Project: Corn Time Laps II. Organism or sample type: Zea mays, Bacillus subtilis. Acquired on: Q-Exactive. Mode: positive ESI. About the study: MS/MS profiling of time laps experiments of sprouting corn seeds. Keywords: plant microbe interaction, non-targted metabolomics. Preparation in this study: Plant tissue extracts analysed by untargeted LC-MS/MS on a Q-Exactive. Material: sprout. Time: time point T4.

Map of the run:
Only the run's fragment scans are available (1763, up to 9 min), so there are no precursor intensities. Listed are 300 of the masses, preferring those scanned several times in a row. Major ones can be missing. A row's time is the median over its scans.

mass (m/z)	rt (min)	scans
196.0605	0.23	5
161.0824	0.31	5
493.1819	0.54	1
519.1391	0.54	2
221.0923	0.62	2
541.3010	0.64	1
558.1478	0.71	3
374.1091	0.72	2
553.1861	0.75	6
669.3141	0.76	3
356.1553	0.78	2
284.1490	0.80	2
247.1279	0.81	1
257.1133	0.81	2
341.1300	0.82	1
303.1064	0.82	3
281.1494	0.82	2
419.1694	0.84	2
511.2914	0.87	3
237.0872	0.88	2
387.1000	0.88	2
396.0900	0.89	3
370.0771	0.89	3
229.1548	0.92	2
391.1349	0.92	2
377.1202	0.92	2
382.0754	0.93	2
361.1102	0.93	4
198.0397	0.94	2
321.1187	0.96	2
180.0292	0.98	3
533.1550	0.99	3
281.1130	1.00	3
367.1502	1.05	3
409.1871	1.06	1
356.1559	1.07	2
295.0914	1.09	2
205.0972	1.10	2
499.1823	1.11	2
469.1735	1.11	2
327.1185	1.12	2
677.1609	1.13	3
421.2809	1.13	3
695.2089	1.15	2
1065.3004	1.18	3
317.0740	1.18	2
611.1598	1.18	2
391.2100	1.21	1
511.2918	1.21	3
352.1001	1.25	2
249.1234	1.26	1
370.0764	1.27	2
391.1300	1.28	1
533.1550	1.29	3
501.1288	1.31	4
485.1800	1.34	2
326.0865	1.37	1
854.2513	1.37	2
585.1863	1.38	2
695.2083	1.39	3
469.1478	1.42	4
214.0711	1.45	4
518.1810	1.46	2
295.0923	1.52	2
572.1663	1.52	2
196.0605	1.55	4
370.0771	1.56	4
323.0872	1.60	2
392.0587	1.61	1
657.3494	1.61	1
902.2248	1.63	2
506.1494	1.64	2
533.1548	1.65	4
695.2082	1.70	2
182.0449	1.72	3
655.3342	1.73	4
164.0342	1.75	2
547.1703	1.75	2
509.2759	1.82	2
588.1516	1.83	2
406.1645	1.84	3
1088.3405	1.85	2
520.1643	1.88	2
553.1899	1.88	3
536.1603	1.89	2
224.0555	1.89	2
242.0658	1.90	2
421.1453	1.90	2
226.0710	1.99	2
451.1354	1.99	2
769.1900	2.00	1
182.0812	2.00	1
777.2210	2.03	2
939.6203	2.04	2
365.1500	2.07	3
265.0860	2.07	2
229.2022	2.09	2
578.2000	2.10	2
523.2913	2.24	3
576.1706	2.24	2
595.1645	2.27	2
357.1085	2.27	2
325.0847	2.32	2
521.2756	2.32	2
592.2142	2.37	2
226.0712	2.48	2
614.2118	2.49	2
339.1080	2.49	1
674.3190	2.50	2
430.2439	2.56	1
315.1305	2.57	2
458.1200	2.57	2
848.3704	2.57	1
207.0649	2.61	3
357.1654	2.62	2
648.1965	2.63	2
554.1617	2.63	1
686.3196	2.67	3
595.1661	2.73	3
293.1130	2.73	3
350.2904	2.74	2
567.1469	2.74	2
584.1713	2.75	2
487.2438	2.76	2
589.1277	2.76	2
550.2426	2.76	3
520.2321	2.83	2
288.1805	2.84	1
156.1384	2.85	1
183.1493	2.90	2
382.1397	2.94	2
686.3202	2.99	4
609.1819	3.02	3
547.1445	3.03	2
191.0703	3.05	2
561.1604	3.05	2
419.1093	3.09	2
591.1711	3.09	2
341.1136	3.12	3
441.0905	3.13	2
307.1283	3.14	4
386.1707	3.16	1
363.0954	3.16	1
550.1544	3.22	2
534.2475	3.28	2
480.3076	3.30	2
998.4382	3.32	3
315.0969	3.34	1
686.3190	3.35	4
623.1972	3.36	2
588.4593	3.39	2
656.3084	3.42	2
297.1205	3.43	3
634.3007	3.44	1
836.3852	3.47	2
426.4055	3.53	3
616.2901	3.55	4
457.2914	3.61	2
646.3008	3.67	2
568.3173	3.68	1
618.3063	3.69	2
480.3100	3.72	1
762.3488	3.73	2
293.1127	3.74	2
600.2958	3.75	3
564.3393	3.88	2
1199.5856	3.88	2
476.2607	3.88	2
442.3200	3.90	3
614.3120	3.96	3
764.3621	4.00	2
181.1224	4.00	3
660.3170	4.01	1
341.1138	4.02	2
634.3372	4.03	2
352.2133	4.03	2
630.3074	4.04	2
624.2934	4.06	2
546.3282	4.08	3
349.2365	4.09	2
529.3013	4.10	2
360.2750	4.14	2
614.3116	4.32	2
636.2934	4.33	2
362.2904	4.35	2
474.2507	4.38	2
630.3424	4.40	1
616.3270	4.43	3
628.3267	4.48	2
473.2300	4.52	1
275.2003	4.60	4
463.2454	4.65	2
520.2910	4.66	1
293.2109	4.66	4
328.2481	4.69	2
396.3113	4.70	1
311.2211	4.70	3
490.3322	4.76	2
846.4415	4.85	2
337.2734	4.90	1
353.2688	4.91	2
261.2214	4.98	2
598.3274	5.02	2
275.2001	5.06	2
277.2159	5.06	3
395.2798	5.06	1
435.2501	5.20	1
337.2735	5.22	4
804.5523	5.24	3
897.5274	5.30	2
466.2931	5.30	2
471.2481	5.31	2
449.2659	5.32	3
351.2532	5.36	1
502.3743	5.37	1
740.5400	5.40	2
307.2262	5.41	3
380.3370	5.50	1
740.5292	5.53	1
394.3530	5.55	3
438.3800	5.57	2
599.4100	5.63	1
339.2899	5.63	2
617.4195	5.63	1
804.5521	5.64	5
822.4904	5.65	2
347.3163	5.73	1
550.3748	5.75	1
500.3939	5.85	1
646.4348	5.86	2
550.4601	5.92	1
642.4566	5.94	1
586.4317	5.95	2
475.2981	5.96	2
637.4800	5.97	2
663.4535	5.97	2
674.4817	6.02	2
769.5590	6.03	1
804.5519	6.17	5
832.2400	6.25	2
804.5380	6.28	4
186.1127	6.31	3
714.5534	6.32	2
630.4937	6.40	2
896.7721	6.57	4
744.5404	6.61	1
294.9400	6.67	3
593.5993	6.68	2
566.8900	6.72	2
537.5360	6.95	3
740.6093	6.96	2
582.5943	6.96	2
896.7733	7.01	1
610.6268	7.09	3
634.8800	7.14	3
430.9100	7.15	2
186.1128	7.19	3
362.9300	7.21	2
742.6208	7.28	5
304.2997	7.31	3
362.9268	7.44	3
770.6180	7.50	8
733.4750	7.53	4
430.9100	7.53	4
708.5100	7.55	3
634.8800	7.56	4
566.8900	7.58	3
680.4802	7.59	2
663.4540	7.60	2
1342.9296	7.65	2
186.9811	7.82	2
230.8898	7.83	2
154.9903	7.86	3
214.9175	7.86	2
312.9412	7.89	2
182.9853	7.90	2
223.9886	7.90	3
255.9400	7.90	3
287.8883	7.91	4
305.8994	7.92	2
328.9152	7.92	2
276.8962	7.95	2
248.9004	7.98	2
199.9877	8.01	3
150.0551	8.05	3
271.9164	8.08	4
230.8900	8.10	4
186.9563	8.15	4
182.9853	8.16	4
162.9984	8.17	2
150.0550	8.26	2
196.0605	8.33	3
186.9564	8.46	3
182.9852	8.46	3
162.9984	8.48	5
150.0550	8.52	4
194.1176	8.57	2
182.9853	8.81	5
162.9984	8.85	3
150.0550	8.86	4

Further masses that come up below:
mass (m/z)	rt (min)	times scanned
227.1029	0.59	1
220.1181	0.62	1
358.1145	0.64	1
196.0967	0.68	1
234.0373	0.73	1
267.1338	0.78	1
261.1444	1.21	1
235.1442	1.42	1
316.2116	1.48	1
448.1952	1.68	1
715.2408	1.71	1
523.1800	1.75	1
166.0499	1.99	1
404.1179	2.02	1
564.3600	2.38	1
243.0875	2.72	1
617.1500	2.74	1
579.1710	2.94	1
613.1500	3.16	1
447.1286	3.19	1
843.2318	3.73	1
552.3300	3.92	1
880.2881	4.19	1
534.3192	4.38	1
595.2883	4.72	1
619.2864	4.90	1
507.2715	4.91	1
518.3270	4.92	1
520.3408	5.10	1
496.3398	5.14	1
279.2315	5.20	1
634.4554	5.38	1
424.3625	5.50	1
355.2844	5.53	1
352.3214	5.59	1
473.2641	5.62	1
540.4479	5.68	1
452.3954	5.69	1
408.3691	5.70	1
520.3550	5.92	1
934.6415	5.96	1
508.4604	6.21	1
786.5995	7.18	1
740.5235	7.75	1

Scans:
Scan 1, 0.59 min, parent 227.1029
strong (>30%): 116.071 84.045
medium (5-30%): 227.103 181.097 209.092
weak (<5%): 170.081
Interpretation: Level 3: C10H14N2O4 | [M+H]+ | PyroGlu-Pro or isomer | C1(C(=O)O)CCCN1C(=O)C1CCC(=O)N1.
Assigned peaks:
  84.045 C4H6NO+ (loss of C6H9NO3)
  116.071 C5H10NO2+ (loss of C5H5NO2)
  181.097 C9H13N2O2+ (loss of CH2O2)
  209.092 C10H13N2O3+ (loss of H2O)
  227.103 C10H15N2O4+ precursor

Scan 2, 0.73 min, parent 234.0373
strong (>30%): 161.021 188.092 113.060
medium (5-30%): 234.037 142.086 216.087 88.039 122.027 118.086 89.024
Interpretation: Tentatively DIMBOA, COc1ccc2c(c1)OC(O)C(=O)N2O (C9H9NO5, [M+Na]+). Another ion of the same compound would help confirm this.
Assigned peaks:
  88.039 C3H6NO2+ (loss of C6H3NaO3)
  89.024 C3H5O3+ (loss of C6H4NNaO2)
  113.060 C6H9O2+ (loss of C3NNaO3)
  161.021 C7H6NaO3+ (loss of C2H3NO2)
  234.037 C9H9NNaO5+ precursor

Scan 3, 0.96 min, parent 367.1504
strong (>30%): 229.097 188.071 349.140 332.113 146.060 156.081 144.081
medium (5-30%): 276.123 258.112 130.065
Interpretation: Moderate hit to 1-beta-D-Glucopyranosyl-L-tryptophan, NC(Cc1cn(C2OC(CO)C(O)C(O)C2O)c2ccccc12)C(=O)O; C17H22N2O7 as [M+H]+. The formula is firmer than the structure.
Assigned peaks:
  130.065 C9H8N+
  144.081 C10H10N+
  146.060 C9H8NO+
  156.081 C11H10N+
  188.071 C11H10NO2+ (loss of C6H13NO5)
  229.097 C13H13N2O2+ (loss of C4H10O5)
  258.112 C15H16NO3+ (loss of C2H7NO4)
  276.123 C15H18NO4+ (loss of C2H5NO3)
  332.113 C17H18NO6+ (loss of H2O + NH3)

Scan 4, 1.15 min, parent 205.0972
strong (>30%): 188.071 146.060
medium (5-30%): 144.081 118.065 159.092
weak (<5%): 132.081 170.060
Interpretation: C11H12N2O2, seen as [M+H]+. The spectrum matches Tryptophan, c1(CC(N)C(=O)O)c[nH]c2ccccc12 (MSI level 2). Alternative with the same formula: O=C(O)CNCc1c[nH]c2ccccc12.
Assigned peaks:
  118.065 C8H8N+ (loss of C3H5NO2)
  132.081 C9H10N+ (loss of C2H3NO2)
  144.081 C10H10N+ (loss of CH3NO2)
  146.060 C9H8NO+ (loss of C2H5NO)
  159.092 C10H11N2+ (loss of CH2O2)
  170.060 C11H8NO+ (loss of H2O + NH3)
  188.071 C11H10NO2+ (loss of NH3)

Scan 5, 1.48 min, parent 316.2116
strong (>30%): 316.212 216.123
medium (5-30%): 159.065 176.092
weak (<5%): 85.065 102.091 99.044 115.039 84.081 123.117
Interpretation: Tentatively COC(=O)CCC(=O)OCCN1C(C)(C)CC(O)CC1(C)C (C16H29NO5, [M+H]+).
Assigned peaks:
  84.081 C5H10N+
  85.065 C5H9O+
  99.044 C5H7O2+
  102.091 C5H12NO+
  115.039 C5H7O3+
  159.065 C7H11O4+ (loss of C9H19NO)
  176.092 C7H14NO4+ (loss of C9H16O)
  216.123 C10H18NO4+ (loss of C6H12O)
  316.212 C16H30NO5+ precursor
Possible structures for C16H29NO5 [M+H]+ (probability):
  COC(=O)CCC(=O)OCCN1C(C)(C)CC(O)CC1(C)C (0.66)
  C=C(CC(=O)OC)OOCCN1C(C)(C)CC(O)CC1(C)C (0.06)
  COC(=O)CCC(=O)OCCN1C(C)(C)CCC(O)C1(C)C (0.03)
  not listed (0.25)

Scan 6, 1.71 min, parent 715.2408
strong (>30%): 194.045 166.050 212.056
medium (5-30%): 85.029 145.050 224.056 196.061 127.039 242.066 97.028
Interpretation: [M+NH4]+ of C27H39NO20; a weak lead is HMBOA dihexose, COc1ccc2c(c1)OC(OC1OC(CO)C(O)C(OC3OC(CO)C(OC4OC(CO)C(O)C(O)C4O)C(O)C3O)C1O)C(=O)N2O or something close to it.
Assigned peaks:
  85.029 C4H5O2+
  97.028 C5H5O2+
  127.039 C6H7O3+
  145.050 C6H9O4+
  166.050 C8H8NO3+
  194.045 C9H8NO4+
  196.061 C9H10NO4+
  212.056 C9H10NO5+
  224.056 C10H10NO5+
  242.066 C10H12NO6+
Possible structures for C27H39NO20 [M+NH4]+ (probability):
  HMBOA dihexose, COc1ccc2c(c1)OC(OC1OC(CO)C(O)C(OC3OC(CO)C(OC4OC(CO)C(O)C(O)C4O)C(O)C3O)C1O)C(=O)N2O (0.23)
  not listed (0.77)

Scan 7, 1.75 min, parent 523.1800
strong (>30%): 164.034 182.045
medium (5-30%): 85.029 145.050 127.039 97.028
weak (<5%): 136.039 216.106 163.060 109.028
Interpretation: Likely DIBOA + O-Hex-Hex, O=C1C(OC2OC(CO)C(OC3OC(CO)C(O)C(O)C3O)C(O)C2O)Oc2ccccc2N1O or a close isomer (C20H27NO14, [M+NH4]+). Likely class: Benzoxazines.
Assigned peaks:
  85.029 C4H5O2+
  97.028 C5H5O2+
  127.039 C6H7O3+
  136.039 C7H6NO2+
  145.050 C6H9O4+
  164.034 C8H6NO3+
  182.045 C8H8NO4+
Possible structures for C20H27NO14 [M+NH4]+ (probability):
  DIBOA + O-Hex-Hex, O=C1C(OC2OC(CO)C(OC3OC(CO)C(O)C(O)C3O)C(O)C2O)Oc2ccccc2N1O (0.36)
  O=C1C(OC2OC(COC3OC(CO)C(O)C(O)C3O)C(O)C(O)C2O)Oc2ccccc2N1O (in silico) (0.03)
  not listed (0.61)

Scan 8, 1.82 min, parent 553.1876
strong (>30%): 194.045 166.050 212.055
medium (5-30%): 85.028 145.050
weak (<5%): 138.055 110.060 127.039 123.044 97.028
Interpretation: [M+NH4]+ of C21H29NO15; a weak lead is DIBOA dihexose, COc1ccc2c(c1)OC(OC1OC(CO)C(O)C(OC3OC(CO)C(O)C(O)C3O)C1O)C(=O)N2O or something close to it.
Assigned peaks:
  85.028 C4H5O2+
  145.050 C6H9O4+
  166.050 C8H8NO3+
  194.045 C9H8NO4+
  212.055 C9H10NO5+
Possible structures for C21H29NO15 [M+NH4]+ (probability):
  DIBOA dihexose, COc1ccc2c(c1)OC(OC1OC(CO)C(O)C(OC3OC(CO)C(O)C(O)C3O)C1O)C(=O)N2O (0.26)
  COc1ccc2c(c1)OC(OC1OC(CO)C(O)C(O)C1O)C(=O)N2OC1OC(CO)C(O)C(O)C1O (0.13)
  COc1ccc2c(c1)OC(OC1OC(COC3OC(CO)C(O)C(O)C3O)C(O)C(O)C1O)C(=O)N2O (in silico) (0.05)
  COc1ccc2c(c1)OC(OC1OC(CO)C(OC3OC(CO)C(O)C(O)C3O)C(O)C1O)C(=O)N2O (in silico) (0.03)
  DIMBOA + O-Hex-Hex, COc1ccc2c(c1)OC(OC1OC(CO)C(O)C(O)C1OC1OC(CO)C(O)C(O)C1O)C(=O)N2O (in silico) (0.03)
  not listed (0.50)

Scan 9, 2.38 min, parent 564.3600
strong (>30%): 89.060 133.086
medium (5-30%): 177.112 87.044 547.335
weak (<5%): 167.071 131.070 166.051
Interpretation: dodecaethylene glycol, C24H50O13, [M+NH4]+, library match (level 2). SMILES OCCOCCOCCOCCOCCOCCOCCOCCOCCOCCOCCOCCO.
Assigned peaks:
  87.044 C4H7O2+
  89.060 C4H9O2+ (piece *CCOCCO)
  131.070 C6H11O3+
  133.086 C6H13O3+ (piece *CCOCCOCCO)
  177.112 C8H17O4+ (piece *CCOCCOCCOCCO)
  547.335 C24H51O13+ (loss of NH3)

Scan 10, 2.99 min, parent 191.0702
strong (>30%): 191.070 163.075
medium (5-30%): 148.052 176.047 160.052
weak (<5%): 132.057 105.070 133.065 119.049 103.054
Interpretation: C11H12O4, seen as [M+H-H2O]+. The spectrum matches 3,4-Dimethoxycinnamic acid, COc1ccc(C=CC(=O)O)cc1OC (MSI level 2). Isomers are not excluded.
Assigned peaks:
  103.054 C8H7+ (loss of C3H4O3)
  105.070 C8H9+ (loss of C3H2O3)
  119.049 C8H7O+ (loss of C3H4O2)
  133.065 C9H9O+ (loss of C2H2O2)
  148.052 C9H8O2+•
  160.052 C10H8O2+•
  163.075 C10H11O2+ (loss of CO)
  176.047 C10H8O3+•
  191.070 C11H11O3+ precursor

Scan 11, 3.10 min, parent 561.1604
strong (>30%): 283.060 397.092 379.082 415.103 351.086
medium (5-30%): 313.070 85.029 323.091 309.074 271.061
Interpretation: cassiaoccidentalin A, CC1OC(c2c(O)cc3oc(-c4ccc(O)cc4)cc(=O)c3c2O)C(OC2OC(C)C(O)C(O)C2O)C(=O)C1O or a close isomer (C27H28O13, [M+H]+). Likely class: Flavonoids.
Assigned peaks:
  85.029 C4H5O2+
  271.061 C15H11O5+
  283.060 C16H11O5+
  313.070 C17H13O6+
  323.091 C19H15O5+
  351.086 C20H15O6+
  379.082 C21H15O7+ (loss of C6H14O6)
  397.092 C21H17O8+ (loss of C6H12O5)
  415.103 C21H19O9+ (loss of C6H10O4)
Possible structures for C27H28O13 [M+H]+ (probability):
  cassiaoccidentalin A, CC1OC(c2c(O)cc3oc(-c4ccc(O)cc4)cc(=O)c3c2O)C(OC2OC(C)C(O)C(O)C2O)C(=O)C1O (0.16)
  CC1OC(c2c(O)cc(O)c3c(=O)cc(-c4ccc(O)cc4)oc23)C(OC2OC(C)C(O)C(O)C2O)C(=O)C1O (0.04)
  not listed (0.80)

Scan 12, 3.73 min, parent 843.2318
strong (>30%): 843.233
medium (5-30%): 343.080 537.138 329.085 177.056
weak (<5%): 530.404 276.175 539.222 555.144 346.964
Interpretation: Smiglaside C (Not validated), COc1cc(C=CC(=O)OCC2OC(CO)(OC3OC(COC(C)=O)C(OC(C)=O)C(O)C3OC(C)=O)C(OC(=O)C=Cc3ccc(O)c(OC)c3)C2O)ccc1O or a close isomer (C38H44O20, [M+Na]+). Likely class: Carboxylic acids and derivatives.
Assigned peaks:
  343.080 C16H16NaO7+
  843.233 C38H44NaO20+ precursor
Possible structures for C38H44O20 [M+Na]+ (probability):
  Smiglaside C (Not validated), COc1cc(C=CC(=O)OCC2OC(CO)(OC3OC(COC(C)=O)C(OC(C)=O)C(O)C3OC(C)=O)C(OC(=O)C=Cc3ccc(O)c(OC)c3)C2O)ccc1O (0.41)
  COc1cc(C=CC(=O)OCC2OC(COC(C)=O)(OC3OC(COC(C)=O)C(O)C(O)C3OC(C)=O)C(OC(=O)C=Cc3ccc(O)c(OC)c3)C2O)ccc1O (0.04)
  not listed (0.55)

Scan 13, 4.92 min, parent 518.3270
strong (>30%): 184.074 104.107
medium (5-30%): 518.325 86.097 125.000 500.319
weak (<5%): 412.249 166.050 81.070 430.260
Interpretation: Fragments are those of a lysophosphatidylcholine. Mass fits LPC 18:3, C26H48NO7P, as [M+H]+.
Assigned peaks:
  86.097 C5H12N+
  104.107 C5H14NO+
  125.000 C2H6O4P+
  184.074 C5H15NO4P+
  518.325 C26H49NO7P+ precursor

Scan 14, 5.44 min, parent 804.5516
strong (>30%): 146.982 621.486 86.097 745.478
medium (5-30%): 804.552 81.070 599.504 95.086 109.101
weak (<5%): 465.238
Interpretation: Tentatively the lipid PC 36:4 (C44H80NO8P, [M+Na]+).
Assigned peaks:
  81.070 C6H9+
  86.097 C5H12N+
  95.086 C7H11+
  109.101 C8H13+
  146.982 C2H5NaO4P+
  465.238 C23H39NaO6P+
  745.478 C41H71NaO8P+ (loss of C3H9N)
  804.552 C44H80NNaO8P+ precursor

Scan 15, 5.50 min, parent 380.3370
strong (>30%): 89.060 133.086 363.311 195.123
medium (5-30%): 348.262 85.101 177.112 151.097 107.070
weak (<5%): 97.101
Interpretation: Likely 3,6,9,12-Tetraoxatetracosan-1-ol, CCCCCCCCCCCCOCCOCCOCCOCCO or a close isomer (C20H42O5, [M+NH4]+). Likely class: Organooxygen compounds.
Assigned peaks:
  85.101 C6H13+
  107.070 C4H11O3+
  151.097 C6H15O4+
  195.123 C8H19O5+ (loss of C12H27N)
  363.311 C20H43O5+ (loss of NH3)

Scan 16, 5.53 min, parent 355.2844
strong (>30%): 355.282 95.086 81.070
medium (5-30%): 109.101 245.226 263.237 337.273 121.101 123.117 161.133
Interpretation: MG 18:2, C21H38O4, [M+H]+ (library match).
Assigned peaks:
  81.070 C6H9+
  95.086 C7H11+
  109.101 C8H13+
  121.101 C9H13+
  123.117 C9H15+
  161.133 C12H17+
  245.226 C18H29+
  263.237 C18H31O+ (loss of C3H8O3)
  337.273 C21H37O3+ (loss of H2O)
  355.282 C21H39O4+ precursor

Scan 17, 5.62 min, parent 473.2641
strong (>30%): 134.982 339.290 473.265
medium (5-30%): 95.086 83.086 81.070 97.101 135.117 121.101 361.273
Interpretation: [M+Na]+ of C22H43O7P; a weak lead is CCCCCCCCC=CCCCCCCCC(=O)OCC(O)COP(=O)(O)OC or something close to it.
Assigned peaks:
  81.070 C6H9+
  83.086 C6H11+
  95.086 C7H11+
  97.101 C7H13+
  121.101 C9H13+
  134.982 CH5NaO4P+
  135.117 C10H15+
  339.290 C21H39O3+ (loss of CH4NaO4P)
  361.273 C21H38NaO3+ (loss of CH5O4P)
  473.265 C22H43NaO7P+ precursor
Possible structures for C22H43O7P [M+Na]+ (probability):
  CCCCCCCCC=CCCCCCCCC(=O)OCC(O)COP(=O)(O)OC (0.36)
  CCCCCCCCC=CCCCCCCCC(=O)OC(CO)COP(=O)(O)OC (0.16)
  not listed (0.48)

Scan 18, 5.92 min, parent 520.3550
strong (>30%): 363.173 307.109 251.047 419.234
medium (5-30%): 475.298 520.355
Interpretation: Tentatively bis(2,4-ditert-butylphenyl) ethyl phosphate, CCOP(=O)(Oc1ccc(C(C)(C)C)cc1C(C)(C)C)Oc1ccc(C(C)(C)C)cc1C(C)(C)C (C30H47O4P, [M+NH4]+).
Assigned peaks:
  251.047 C12H12O4P+
  307.109 C16H20O4P+
  363.173 C20H28O4P+ (loss of C10H23N)
  419.234 C24H36O4P+ (loss of C6H15N)
  475.298 C28H44O4P+ (loss of C2H7N)
  520.355 C30H51NO4P+ precursor
Possible structures for C30H47O4P [M+NH4]+ (probability):
  bis(2,4-ditert-butylphenyl) ethyl phosphate, CCOP(=O)(Oc1ccc(C(C)(C)C)cc1C(C)(C)C)Oc1ccc(C(C)(C)C)cc1C(C)(C)C (0.65)
  not listed (0.35)

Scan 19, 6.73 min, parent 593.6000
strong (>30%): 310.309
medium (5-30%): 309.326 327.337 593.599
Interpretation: Likely CCCCCCCCCCCCCCCCCC(=O)NCCNC(=O)CCCCCCCCCCCCCCCCC or a close isomer (C38H76N2O2, [M+H]+).
Assigned peaks:
  309.326 C20H41N2+
  310.309 C20H40NO+
  327.337 C20H43N2O+
  593.599 C38H77N2O2+ precursor

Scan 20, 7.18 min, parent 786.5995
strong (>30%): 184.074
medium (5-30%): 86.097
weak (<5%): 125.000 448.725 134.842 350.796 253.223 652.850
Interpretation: Fragments are those of a phosphatidylcholine. Mass fits PC 36:2, C44H84NO8P, as [M+H]+.
Assigned peaks:
  86.097 C5H12N+
  184.074 C5H15NO4P+

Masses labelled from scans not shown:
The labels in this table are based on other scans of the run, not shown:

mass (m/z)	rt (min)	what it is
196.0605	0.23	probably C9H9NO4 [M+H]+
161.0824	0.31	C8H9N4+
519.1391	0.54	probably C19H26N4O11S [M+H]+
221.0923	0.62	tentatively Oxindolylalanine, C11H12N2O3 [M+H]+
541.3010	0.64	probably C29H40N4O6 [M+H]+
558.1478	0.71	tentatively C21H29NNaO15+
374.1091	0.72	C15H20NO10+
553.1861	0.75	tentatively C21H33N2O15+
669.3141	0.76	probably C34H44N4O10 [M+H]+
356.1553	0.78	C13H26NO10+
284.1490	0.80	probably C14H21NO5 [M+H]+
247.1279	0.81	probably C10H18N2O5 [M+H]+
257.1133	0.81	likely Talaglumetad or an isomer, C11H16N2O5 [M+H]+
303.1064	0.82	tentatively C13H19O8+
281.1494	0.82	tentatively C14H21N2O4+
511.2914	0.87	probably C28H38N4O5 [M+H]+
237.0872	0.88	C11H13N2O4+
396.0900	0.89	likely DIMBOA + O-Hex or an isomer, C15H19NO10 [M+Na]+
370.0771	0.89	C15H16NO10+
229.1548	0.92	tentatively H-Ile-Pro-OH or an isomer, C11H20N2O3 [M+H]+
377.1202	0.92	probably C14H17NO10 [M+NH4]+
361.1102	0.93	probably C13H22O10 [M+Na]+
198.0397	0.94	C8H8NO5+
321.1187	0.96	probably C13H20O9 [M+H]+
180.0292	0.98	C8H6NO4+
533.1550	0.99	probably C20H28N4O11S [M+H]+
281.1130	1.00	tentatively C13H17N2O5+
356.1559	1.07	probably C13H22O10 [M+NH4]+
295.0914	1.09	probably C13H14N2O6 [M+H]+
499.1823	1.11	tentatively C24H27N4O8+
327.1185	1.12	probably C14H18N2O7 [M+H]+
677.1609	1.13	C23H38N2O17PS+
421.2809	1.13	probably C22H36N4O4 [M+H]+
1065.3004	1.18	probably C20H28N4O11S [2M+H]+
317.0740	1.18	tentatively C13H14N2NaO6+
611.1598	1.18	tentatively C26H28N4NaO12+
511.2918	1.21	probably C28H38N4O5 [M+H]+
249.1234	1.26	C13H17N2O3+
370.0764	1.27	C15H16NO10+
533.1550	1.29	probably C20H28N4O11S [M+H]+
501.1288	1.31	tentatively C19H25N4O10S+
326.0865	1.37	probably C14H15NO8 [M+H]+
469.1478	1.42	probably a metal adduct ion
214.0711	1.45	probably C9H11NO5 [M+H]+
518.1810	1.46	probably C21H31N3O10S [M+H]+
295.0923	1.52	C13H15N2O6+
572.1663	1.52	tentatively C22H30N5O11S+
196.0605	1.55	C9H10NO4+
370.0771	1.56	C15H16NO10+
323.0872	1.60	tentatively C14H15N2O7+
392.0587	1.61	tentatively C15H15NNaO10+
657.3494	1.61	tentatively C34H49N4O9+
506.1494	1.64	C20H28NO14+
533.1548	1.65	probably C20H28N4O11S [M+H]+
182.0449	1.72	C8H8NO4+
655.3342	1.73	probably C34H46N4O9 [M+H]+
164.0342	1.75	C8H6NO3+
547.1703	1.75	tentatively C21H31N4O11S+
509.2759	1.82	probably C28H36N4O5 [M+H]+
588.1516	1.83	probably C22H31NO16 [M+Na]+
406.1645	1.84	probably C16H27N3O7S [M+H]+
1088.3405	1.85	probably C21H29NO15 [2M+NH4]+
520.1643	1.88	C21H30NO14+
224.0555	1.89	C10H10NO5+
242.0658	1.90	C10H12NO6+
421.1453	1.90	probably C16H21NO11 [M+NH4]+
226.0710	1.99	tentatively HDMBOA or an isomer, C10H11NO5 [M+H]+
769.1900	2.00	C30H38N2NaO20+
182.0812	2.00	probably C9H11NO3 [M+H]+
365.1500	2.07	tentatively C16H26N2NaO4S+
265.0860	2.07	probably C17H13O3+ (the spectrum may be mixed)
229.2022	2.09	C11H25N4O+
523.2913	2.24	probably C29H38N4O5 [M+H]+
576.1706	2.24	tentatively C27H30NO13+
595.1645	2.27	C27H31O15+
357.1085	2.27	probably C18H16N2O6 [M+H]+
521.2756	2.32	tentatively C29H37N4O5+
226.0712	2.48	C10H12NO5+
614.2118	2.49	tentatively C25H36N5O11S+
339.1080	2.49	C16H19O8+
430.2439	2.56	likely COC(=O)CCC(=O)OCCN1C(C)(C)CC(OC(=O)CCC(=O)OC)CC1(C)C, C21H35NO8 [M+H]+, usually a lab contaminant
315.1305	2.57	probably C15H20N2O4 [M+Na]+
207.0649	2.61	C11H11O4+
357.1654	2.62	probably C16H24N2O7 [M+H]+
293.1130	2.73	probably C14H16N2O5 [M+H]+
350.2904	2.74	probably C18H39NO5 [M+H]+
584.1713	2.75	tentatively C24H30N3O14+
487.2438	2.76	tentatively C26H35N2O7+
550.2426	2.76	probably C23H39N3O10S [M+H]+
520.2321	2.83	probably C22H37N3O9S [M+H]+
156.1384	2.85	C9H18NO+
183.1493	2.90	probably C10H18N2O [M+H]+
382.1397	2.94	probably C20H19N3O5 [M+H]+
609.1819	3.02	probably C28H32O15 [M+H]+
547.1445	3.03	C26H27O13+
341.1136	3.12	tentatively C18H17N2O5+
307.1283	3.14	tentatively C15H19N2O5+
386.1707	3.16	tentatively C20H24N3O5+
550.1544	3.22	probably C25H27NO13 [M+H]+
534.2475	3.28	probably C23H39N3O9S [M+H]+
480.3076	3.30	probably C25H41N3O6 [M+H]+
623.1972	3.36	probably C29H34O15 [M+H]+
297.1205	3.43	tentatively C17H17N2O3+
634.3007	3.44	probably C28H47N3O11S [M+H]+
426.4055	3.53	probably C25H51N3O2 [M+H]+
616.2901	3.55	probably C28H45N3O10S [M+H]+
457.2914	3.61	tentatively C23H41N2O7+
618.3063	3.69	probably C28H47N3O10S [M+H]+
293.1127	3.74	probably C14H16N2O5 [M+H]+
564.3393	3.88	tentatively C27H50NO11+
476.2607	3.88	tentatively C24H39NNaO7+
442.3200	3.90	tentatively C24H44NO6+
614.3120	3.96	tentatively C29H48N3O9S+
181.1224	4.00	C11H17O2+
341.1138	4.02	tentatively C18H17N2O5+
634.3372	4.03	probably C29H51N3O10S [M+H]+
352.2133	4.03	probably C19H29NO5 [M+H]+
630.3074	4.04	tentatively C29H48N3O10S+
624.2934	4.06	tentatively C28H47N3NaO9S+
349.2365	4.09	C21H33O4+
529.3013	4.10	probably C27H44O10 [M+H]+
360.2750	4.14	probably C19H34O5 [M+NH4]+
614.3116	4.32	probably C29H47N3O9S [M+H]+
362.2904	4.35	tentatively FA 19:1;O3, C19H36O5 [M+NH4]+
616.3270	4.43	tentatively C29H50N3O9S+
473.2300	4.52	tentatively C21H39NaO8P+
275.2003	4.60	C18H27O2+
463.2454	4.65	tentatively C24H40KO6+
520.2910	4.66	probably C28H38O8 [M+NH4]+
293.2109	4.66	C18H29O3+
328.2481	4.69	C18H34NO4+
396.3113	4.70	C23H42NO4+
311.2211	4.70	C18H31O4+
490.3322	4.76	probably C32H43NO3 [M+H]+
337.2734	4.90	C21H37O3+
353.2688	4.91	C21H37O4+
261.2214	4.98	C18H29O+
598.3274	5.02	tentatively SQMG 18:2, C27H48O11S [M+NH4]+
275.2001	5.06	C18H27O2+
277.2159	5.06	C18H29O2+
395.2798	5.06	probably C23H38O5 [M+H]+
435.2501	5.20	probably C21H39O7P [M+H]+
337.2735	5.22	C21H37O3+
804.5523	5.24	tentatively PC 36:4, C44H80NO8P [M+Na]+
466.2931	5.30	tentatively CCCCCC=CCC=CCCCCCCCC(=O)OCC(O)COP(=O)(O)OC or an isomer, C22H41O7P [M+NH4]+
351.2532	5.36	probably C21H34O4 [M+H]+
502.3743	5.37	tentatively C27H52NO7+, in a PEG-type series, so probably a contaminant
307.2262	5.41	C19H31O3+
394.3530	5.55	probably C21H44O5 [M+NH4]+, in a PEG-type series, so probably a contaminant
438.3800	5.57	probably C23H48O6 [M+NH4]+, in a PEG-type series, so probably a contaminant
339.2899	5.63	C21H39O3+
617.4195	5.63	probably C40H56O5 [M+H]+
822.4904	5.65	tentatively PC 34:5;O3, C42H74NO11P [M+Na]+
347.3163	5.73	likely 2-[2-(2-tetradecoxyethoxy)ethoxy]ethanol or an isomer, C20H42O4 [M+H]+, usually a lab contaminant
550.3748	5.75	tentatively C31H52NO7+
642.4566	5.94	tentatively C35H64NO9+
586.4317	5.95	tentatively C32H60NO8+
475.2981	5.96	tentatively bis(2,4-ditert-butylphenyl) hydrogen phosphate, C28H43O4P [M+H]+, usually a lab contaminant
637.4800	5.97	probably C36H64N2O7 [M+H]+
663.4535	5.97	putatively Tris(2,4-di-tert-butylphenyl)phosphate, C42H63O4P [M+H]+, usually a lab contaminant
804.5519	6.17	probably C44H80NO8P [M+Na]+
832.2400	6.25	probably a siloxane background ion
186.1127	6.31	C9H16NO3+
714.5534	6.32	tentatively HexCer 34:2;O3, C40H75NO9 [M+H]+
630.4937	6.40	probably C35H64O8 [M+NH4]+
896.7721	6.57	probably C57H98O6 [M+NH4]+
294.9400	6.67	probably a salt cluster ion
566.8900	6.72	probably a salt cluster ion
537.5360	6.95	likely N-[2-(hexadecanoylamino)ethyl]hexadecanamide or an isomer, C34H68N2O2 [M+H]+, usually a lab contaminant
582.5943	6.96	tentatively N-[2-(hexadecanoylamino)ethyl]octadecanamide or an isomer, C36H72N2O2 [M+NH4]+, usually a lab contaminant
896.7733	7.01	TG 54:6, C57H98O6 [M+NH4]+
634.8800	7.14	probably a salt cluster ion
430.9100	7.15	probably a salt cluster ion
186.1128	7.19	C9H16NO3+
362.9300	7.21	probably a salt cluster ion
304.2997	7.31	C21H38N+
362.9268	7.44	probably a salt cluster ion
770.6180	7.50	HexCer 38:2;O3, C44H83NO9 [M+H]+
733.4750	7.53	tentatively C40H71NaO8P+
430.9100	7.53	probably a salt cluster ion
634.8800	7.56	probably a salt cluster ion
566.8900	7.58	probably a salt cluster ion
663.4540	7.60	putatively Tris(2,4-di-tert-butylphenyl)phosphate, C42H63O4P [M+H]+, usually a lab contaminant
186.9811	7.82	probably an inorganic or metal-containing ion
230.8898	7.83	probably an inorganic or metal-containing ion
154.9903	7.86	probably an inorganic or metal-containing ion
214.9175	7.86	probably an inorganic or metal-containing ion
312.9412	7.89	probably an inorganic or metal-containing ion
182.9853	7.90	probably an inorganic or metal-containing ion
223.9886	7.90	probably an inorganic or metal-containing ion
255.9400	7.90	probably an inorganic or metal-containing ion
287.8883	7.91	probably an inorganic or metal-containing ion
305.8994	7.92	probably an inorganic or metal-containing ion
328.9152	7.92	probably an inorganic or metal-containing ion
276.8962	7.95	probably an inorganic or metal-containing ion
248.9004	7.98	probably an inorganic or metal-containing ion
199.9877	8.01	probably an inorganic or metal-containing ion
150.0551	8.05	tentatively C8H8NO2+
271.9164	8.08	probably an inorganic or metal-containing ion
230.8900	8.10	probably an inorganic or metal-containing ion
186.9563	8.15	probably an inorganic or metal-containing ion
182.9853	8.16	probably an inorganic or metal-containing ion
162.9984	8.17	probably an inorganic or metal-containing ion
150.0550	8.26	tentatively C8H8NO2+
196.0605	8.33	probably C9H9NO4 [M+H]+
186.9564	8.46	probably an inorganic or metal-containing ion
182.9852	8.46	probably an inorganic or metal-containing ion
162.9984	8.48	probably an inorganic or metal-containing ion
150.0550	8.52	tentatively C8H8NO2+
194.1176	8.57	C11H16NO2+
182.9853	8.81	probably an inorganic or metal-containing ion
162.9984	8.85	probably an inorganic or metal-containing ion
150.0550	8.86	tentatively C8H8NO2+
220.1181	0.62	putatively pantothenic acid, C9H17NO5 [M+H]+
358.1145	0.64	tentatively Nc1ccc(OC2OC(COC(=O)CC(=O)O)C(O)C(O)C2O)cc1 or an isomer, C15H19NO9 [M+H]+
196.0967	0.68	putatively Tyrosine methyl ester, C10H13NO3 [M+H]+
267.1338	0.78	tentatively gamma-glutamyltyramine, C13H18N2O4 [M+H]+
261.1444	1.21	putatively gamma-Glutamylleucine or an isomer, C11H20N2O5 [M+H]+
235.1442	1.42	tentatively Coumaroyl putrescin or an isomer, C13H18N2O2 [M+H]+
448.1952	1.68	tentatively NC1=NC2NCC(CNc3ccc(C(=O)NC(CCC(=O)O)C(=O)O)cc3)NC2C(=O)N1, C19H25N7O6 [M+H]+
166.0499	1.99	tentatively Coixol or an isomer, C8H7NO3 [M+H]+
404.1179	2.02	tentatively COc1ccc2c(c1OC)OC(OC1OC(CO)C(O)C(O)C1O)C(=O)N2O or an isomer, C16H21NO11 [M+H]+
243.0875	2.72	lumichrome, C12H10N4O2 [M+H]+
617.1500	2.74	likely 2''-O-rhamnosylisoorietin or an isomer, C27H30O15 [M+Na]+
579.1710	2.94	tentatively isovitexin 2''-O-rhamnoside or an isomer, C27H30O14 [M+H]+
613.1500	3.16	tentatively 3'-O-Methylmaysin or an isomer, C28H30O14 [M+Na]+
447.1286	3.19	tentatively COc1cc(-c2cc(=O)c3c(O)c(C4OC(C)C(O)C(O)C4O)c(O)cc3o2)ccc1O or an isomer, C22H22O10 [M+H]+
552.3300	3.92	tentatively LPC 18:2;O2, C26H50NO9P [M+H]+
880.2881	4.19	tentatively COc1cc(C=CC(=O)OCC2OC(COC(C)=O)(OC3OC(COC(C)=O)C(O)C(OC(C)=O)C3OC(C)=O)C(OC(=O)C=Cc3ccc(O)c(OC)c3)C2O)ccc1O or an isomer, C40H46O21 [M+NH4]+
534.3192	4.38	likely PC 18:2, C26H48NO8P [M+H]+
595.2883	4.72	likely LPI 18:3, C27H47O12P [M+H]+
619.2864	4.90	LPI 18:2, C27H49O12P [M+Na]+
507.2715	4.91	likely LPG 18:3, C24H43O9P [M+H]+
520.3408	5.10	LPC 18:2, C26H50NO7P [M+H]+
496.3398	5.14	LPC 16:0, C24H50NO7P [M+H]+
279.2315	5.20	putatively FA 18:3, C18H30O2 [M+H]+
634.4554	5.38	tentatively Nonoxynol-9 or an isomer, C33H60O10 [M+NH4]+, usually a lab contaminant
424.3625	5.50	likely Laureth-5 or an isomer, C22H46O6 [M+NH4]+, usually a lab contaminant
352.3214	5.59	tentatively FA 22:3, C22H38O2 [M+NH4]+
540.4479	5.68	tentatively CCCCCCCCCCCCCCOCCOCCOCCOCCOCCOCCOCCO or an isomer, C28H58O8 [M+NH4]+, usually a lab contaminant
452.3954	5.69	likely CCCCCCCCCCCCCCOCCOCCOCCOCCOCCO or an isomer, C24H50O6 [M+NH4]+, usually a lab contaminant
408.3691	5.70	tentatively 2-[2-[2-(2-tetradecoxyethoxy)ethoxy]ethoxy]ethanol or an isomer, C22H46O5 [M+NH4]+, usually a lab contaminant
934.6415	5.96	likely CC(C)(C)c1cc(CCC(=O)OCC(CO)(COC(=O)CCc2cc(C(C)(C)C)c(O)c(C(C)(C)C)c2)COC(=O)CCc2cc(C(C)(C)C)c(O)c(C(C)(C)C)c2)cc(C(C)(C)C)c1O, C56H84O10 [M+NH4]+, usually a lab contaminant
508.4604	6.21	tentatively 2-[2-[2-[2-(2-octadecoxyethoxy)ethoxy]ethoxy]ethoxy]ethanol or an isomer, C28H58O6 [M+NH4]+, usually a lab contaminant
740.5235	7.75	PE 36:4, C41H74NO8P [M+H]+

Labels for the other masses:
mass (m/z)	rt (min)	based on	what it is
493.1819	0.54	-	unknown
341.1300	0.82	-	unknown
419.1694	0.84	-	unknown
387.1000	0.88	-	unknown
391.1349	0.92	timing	probably [M+NH4]+ of the molecule that gives 396.0900 (likely DIMBOA + O-Hex or an isomer)
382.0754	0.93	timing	probably [M+Na]+ of the molecule that gives 377.1202 (C14H17NO10)
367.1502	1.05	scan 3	tentatively 1-beta-D-Glucopyranosyl-L-tryptophan or an isomer, C17H22N2O7 [M+H]+
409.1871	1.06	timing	probably [2M+H]+ of the molecule that gives 205.0972 (putatively Tryptophan or an isomer)
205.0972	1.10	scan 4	putatively Tryptophan or an isomer, C11H12N2O2 [M+H]+
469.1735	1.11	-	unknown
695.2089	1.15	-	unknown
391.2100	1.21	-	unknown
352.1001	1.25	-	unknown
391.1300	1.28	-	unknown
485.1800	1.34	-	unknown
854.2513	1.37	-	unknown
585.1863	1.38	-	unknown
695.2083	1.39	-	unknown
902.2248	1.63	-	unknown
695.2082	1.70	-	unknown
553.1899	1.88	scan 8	tentatively DIBOA dihexose or an isomer, C21H29NO15 [M+NH4]+
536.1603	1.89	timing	probably [M+H]+ of the molecule that gives 1088.3405 (C21H29NO15)
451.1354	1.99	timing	probably [2M+H]+ of the molecule that gives 226.0710 (tentatively HDMBOA or an isomer)
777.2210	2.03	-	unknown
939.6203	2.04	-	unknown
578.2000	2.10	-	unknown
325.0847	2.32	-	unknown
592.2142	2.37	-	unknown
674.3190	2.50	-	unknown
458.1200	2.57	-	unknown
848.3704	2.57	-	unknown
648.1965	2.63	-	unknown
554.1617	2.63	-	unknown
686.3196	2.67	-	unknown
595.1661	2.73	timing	probably [M+H]+ of the molecule that gives 617.1500 (likely 2''-O-rhamnosylisoorietin or an isomer)
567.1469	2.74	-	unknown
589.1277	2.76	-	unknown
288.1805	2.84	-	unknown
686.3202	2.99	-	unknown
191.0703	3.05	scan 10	putatively 3,4-Dimethoxycinnamic acid, C11H12O4 [M+H-H2O]+
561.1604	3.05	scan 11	cassiaoccidentalin A or an isomer, C27H28O13 [M+H]+
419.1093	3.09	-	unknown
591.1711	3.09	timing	probably [M+H-H2O]+ of the molecule that gives 609.1819 (C28H32O15)
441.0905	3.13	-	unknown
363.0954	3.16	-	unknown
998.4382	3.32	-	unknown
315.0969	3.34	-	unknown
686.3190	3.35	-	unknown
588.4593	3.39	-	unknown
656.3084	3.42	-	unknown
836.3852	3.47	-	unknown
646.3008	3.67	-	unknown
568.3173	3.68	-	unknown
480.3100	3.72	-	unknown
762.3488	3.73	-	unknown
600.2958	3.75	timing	probably [M+H-H2O]+ of the molecule that gives 618.3063 (C28H47N3O10S)
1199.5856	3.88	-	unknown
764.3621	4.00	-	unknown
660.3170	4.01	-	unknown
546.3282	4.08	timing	probably [M+NH4]+ of the molecule that gives 529.3013 (C27H44O10)
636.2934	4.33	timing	probably [M+Na]+ of the molecule that gives 614.3116 (C29H47N3O9S)
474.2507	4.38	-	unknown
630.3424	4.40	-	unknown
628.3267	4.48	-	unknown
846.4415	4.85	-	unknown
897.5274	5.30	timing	probably [2M+H]+ of the molecule that gives 466.2931 (tentatively CCCCCC=CCC=CCCCCCCCC(=O)OCC(O)COP(=O)(O)OC or an isomer)
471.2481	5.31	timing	probably [M+Na]+ of the molecule that gives 466.2931 (tentatively CCCCCC=CCC=CCCCCCCCC(=O)OCC(O)COP(=O)(O)OC or an isomer)
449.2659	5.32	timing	probably [M+H]+ of the molecule that gives 466.2931 (tentatively CCCCCC=CCC=CCCCCCCCC(=O)OCC(O)COP(=O)(O)OC or an isomer)
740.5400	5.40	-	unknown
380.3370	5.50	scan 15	likely 3,6,9,12-Tetraoxatetracosan-1-ol or an isomer, C20H42O5 [M+NH4]+, usually a lab contaminant
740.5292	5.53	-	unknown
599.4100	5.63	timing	probably [M+H-H2O]+ of the molecule that gives 617.4195 (C40H56O5)
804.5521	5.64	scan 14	tentatively PC 36:4, C44H80NO8P [M+Na]+
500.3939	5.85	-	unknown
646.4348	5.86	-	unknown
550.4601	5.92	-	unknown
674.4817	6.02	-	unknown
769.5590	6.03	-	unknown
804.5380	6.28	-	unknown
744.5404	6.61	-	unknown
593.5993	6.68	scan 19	likely CCCCCCCCCCCCCCCCCC(=O)NCCNC(=O)CCCCCCCCCCCCCCCCC or an isomer, C38H76N2O2 [M+H]+, usually a lab contaminant
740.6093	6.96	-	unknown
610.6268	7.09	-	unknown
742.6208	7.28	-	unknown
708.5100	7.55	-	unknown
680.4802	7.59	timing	probably [M+NH4]+ of the molecule that gives 663.4540 (putatively Tris(2,4-di-tert-butylphenyl)phosphate), usually a lab contaminant
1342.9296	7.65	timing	probably [2M+NH4]+ of the molecule that gives 663.4540 (putatively Tris(2,4-di-tert-butylphenyl)phosphate), usually a lab contaminant
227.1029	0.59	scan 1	tentatively PyroGlu-Pro or an isomer, C10H14N2O4 [M+H]+
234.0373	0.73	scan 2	tentatively DIMBOA, C9H9NO5 [M+Na]+
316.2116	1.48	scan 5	tentatively COC(=O)CCC(=O)OCCN1C(C)(C)CC(O)CC1(C)C, C16H29NO5 [M+H]+, usually a lab contaminant
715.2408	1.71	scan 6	tentatively HMBOA dihexose or an isomer, C27H39NO20 [M+NH4]+
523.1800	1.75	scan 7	likely DIBOA + O-Hex-Hex or an isomer, C20H27NO14 [M+NH4]+
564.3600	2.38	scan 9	putatively dodecaethylene glycol, C24H50O13 [M+NH4]+, usually a lab contaminant
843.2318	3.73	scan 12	Smiglaside C (Not validated) or an isomer, C38H44O20 [M+Na]+
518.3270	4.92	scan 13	LPC 18:3, C26H48NO7P [M+H]+
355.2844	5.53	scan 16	putatively MG 18:2, C21H38O4 [M+H]+
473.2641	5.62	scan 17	tentatively CCCCCCCCC=CCCCCCCCC(=O)OCC(O)COP(=O)(O)OC or an isomer, C22H43O7P [M+Na]+
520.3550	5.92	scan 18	tentatively bis(2,4-ditert-butylphenyl) ethyl phosphate, C30H47O4P [M+NH4]+, usually a lab contaminant
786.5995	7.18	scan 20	PC 36:2, C44H84NO8P [M+H]+

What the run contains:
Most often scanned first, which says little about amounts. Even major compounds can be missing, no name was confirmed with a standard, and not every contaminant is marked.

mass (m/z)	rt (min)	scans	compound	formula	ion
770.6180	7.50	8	HexCer 38:2;O3	C44H83NO9	[M+H]+
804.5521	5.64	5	tentatively PC 36:4	C44H80NO8P	[M+Na]+
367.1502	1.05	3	tentatively 1-beta-D-Glucopyranosyl-L-tryptophan or an isomer	C17H22N2O7	[M+H]+
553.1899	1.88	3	tentatively DIBOA dihexose or an isomer	C21H29NO15	[M+NH4]+
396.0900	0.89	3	likely DIMBOA + O-Hex or an isomer	C15H19NO10	[M+Na]+
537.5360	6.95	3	likely N-[2-(hexadecanoylamino)ethyl]hexadecanamide or an isomer, usually a lab contaminant	C34H68N2O2	[M+H]+
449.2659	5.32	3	tentatively CCCCCC=CCC=CCCCCCCCC(=O)OCC(O)COP(=O)(O)OC or an isomer	C22H41O7P	probably [M+H]+
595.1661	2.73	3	likely 2''-O-rhamnosylisoorietin or an isomer	C27H30O15	probably [M+H]+
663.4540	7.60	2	putatively Tris(2,4-di-tert-butylphenyl)phosphate, usually a lab contaminant	C42H63O4P	[M+H]+
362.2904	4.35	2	tentatively FA 19:1;O3	C19H36O5	[M+NH4]+
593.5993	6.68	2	likely CCCCCCCCCCCCCCCCCC(=O)NCCNC(=O)CCCCCCCCCCCCCCCCC or an isomer, usually a lab contaminant	C38H76N2O2	[M+H]+
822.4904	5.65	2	tentatively PC 34:5;O3	C42H74NO11P	[M+Na]+
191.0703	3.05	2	putatively 3,4-Dimethoxycinnamic acid	C11H12O4	[M+H-H2O]+
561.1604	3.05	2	cassiaoccidentalin A or an isomer	C27H28O13	[M+H]+
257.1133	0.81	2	likely Talaglumetad or an isomer	C11H16N2O5	[M+H]+
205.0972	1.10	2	putatively Tryptophan or an isomer	C11H12N2O2	[M+H]+
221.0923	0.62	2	tentatively Oxindolylalanine	C11H12N2O3	[M+H]+
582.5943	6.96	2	tentatively N-[2-(hexadecanoylamino)ethyl]octadecanamide or an isomer, usually a lab contaminant	C36H72N2O2	[M+NH4]+
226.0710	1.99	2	tentatively HDMBOA or an isomer	C10H11NO5	[M+H]+
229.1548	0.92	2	tentatively H-Ile-Pro-OH or an isomer	C11H20N2O3	[M+H]+
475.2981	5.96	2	tentatively bis(2,4-ditert-butylphenyl) hydrogen phosphate, usually a lab contaminant	C28H43O4P	[M+H]+
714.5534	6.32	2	tentatively HexCer 34:2;O3	C40H75NO9	[M+H]+
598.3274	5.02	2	tentatively SQMG 18:2	C27H48O11S	[M+NH4]+
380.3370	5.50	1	likely 3,6,9,12-Tetraoxatetracosan-1-ol or an isomer, usually a lab contaminant	C20H42O5	[M+NH4]+
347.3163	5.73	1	likely 2-[2-(2-tetradecoxyethoxy)ethoxy]ethanol or an isomer, usually a lab contaminant	C20H42O4	[M+H]+
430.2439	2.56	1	likely COC(=O)CCC(=O)OCCN1C(C)(C)CC(OC(=O)CCC(=O)OC)CC1(C)C, usually a lab contaminant	C21H35NO8	[M+H]+
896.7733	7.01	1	TG 54:6	C57H98O6	[M+NH4]+
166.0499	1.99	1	tentatively Coixol or an isomer	C8H7NO3	[M+H]+
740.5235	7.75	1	PE 36:4	C41H74NO8P	[M+H]+
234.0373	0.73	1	tentatively DIMBOA	C9H9NO5	[M+Na]+
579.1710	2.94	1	tentatively isovitexin 2''-O-rhamnoside or an isomer	C27H30O14	[M+H]+
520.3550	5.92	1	tentatively bis(2,4-ditert-butylphenyl) ethyl phosphate, usually a lab contaminant	C30H47O4P	[M+NH4]+
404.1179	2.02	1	tentatively COc1ccc2c(c1OC)OC(OC1OC(CO)C(O)C(O)C1O)C(=O)N2O or an isomer	C16H21NO11	[M+H]+
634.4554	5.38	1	tentatively Nonoxynol-9 or an isomer, usually a lab contaminant	C33H60O10	[M+NH4]+
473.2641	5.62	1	tentatively CCCCCCCCC=CCCCCCCCC(=O)OCC(O)COP(=O)(O)OC or an isomer	C22H43O7P	[M+Na]+
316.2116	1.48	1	tentatively COC(=O)CCC(=O)OCCN1C(C)(C)CC(O)CC1(C)C, usually a lab contaminant	C16H29NO5	[M+H]+
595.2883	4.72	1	likely LPI 18:3	C27H47O12P	[M+H]+
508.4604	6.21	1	tentatively 2-[2-[2-[2-(2-octadecoxyethoxy)ethoxy]ethoxy]ethoxy]ethanol or an isomer, usually a lab contaminant	C28H58O6	[M+NH4]+
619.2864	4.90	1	LPI 18:2	C27H49O12P	[M+Na]+
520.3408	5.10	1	LPC 18:2	C26H50NO7P	[M+H]+
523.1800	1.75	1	likely DIBOA + O-Hex-Hex or an isomer	C20H27NO14	[M+NH4]+
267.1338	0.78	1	tentatively gamma-glutamyltyramine	C13H18N2O4	[M+H]+
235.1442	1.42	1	tentatively Coumaroyl putrescin or an isomer	C13H18N2O2	[M+H]+
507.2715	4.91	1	likely LPG 18:3	C24H43O9P	[M+H]+
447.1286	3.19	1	tentatively COc1cc(-c2cc(=O)c3c(O)c(C4OC(C)C(O)C(O)C4O)c(O)cc3o2)ccc1O or an isomer	C22H22O10	[M+H]+
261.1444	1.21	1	putatively gamma-Glutamylleucine or an isomer	C11H20N2O5	[M+H]+
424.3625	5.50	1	likely Laureth-5 or an isomer, usually a lab contaminant	C22H46O6	[M+NH4]+
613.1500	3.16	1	tentatively 3'-O-Methylmaysin or an isomer	C28H30O14	[M+Na]+
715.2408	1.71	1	tentatively HMBOA dihexose or an isomer	C27H39NO20	[M+NH4]+
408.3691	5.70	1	tentatively 2-[2-[2-(2-tetradecoxyethoxy)ethoxy]ethoxy]ethanol or an isomer, usually a lab contaminant	C22H46O5	[M+NH4]+
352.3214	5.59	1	tentatively FA 22:3	C22H38O2	[M+NH4]+
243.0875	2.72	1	lumichrome	C12H10N4O2	[M+H]+
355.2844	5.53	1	putatively MG 18:2	C21H38O4	[M+H]+
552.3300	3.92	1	tentatively LPC 18:2;O2	C26H50NO9P	[M+H]+
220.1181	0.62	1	putatively pantothenic acid	C9H17NO5	[M+H]+
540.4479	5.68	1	tentatively CCCCCCCCCCCCCCOCCOCCOCCOCCOCCOCCOCCO or an isomer, usually a lab contaminant	C28H58O8	[M+NH4]+
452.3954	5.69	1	likely CCCCCCCCCCCCCCOCCOCCOCCOCCOCCO or an isomer, usually a lab contaminant	C24H50O6	[M+NH4]+
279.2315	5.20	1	putatively FA 18:3	C18H30O2	[M+H]+
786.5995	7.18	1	PC 36:2	C44H84NO8P	[M+H]+
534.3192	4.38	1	likely PC 18:2	C26H48NO8P	[M+H]+
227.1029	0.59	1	tentatively PyroGlu-Pro or an isomer	C10H14N2O4	[M+H]+
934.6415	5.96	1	likely CC(C)(C)c1cc(CCC(=O)OCC(CO)(COC(=O)CCc2cc(C(C)(C)C)c(O)c(C(C)(C)C)c2)COC(=O)CCc2cc(C(C)(C)C)c(O)c(C(C)(C)C)c2)cc(C(C)(C)C)c1O, usually a lab contaminant	C56H84O10	[M+NH4]+
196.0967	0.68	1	putatively Tyrosine methyl ester	C10H13NO3	[M+H]+
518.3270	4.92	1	LPC 18:3	C26H48NO7P	[M+H]+
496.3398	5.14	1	LPC 16:0	C24H50NO7P	[M+H]+
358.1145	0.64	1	tentatively Nc1ccc(OC2OC(COC(=O)CC(=O)O)C(O)C(O)C2O)cc1 or an isomer	C15H19NO9	[M+H]+
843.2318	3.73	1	Smiglaside C (Not validated) or an isomer	C38H44O20	[M+Na]+
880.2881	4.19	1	tentatively COc1cc(C=CC(=O)OCC2OC(COC(C)=O)(OC3OC(COC(C)=O)C(O)C(OC(C)=O)C3OC(C)=O)C(OC(=O)C=Cc3ccc(O)c(OC)c3)C2O)ccc1O or an isomer	C40H46O21	[M+NH4]+
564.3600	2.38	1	putatively dodecaethylene glycol, usually a lab contaminant	C24H50O13	[M+NH4]+
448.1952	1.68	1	tentatively NC1=NC2NCC(CNc3ccc(C(=O)NC(CCC(=O)O)C(=O)O)cc3)NC2C(=O)N1	C19H25N7O6	[M+H]+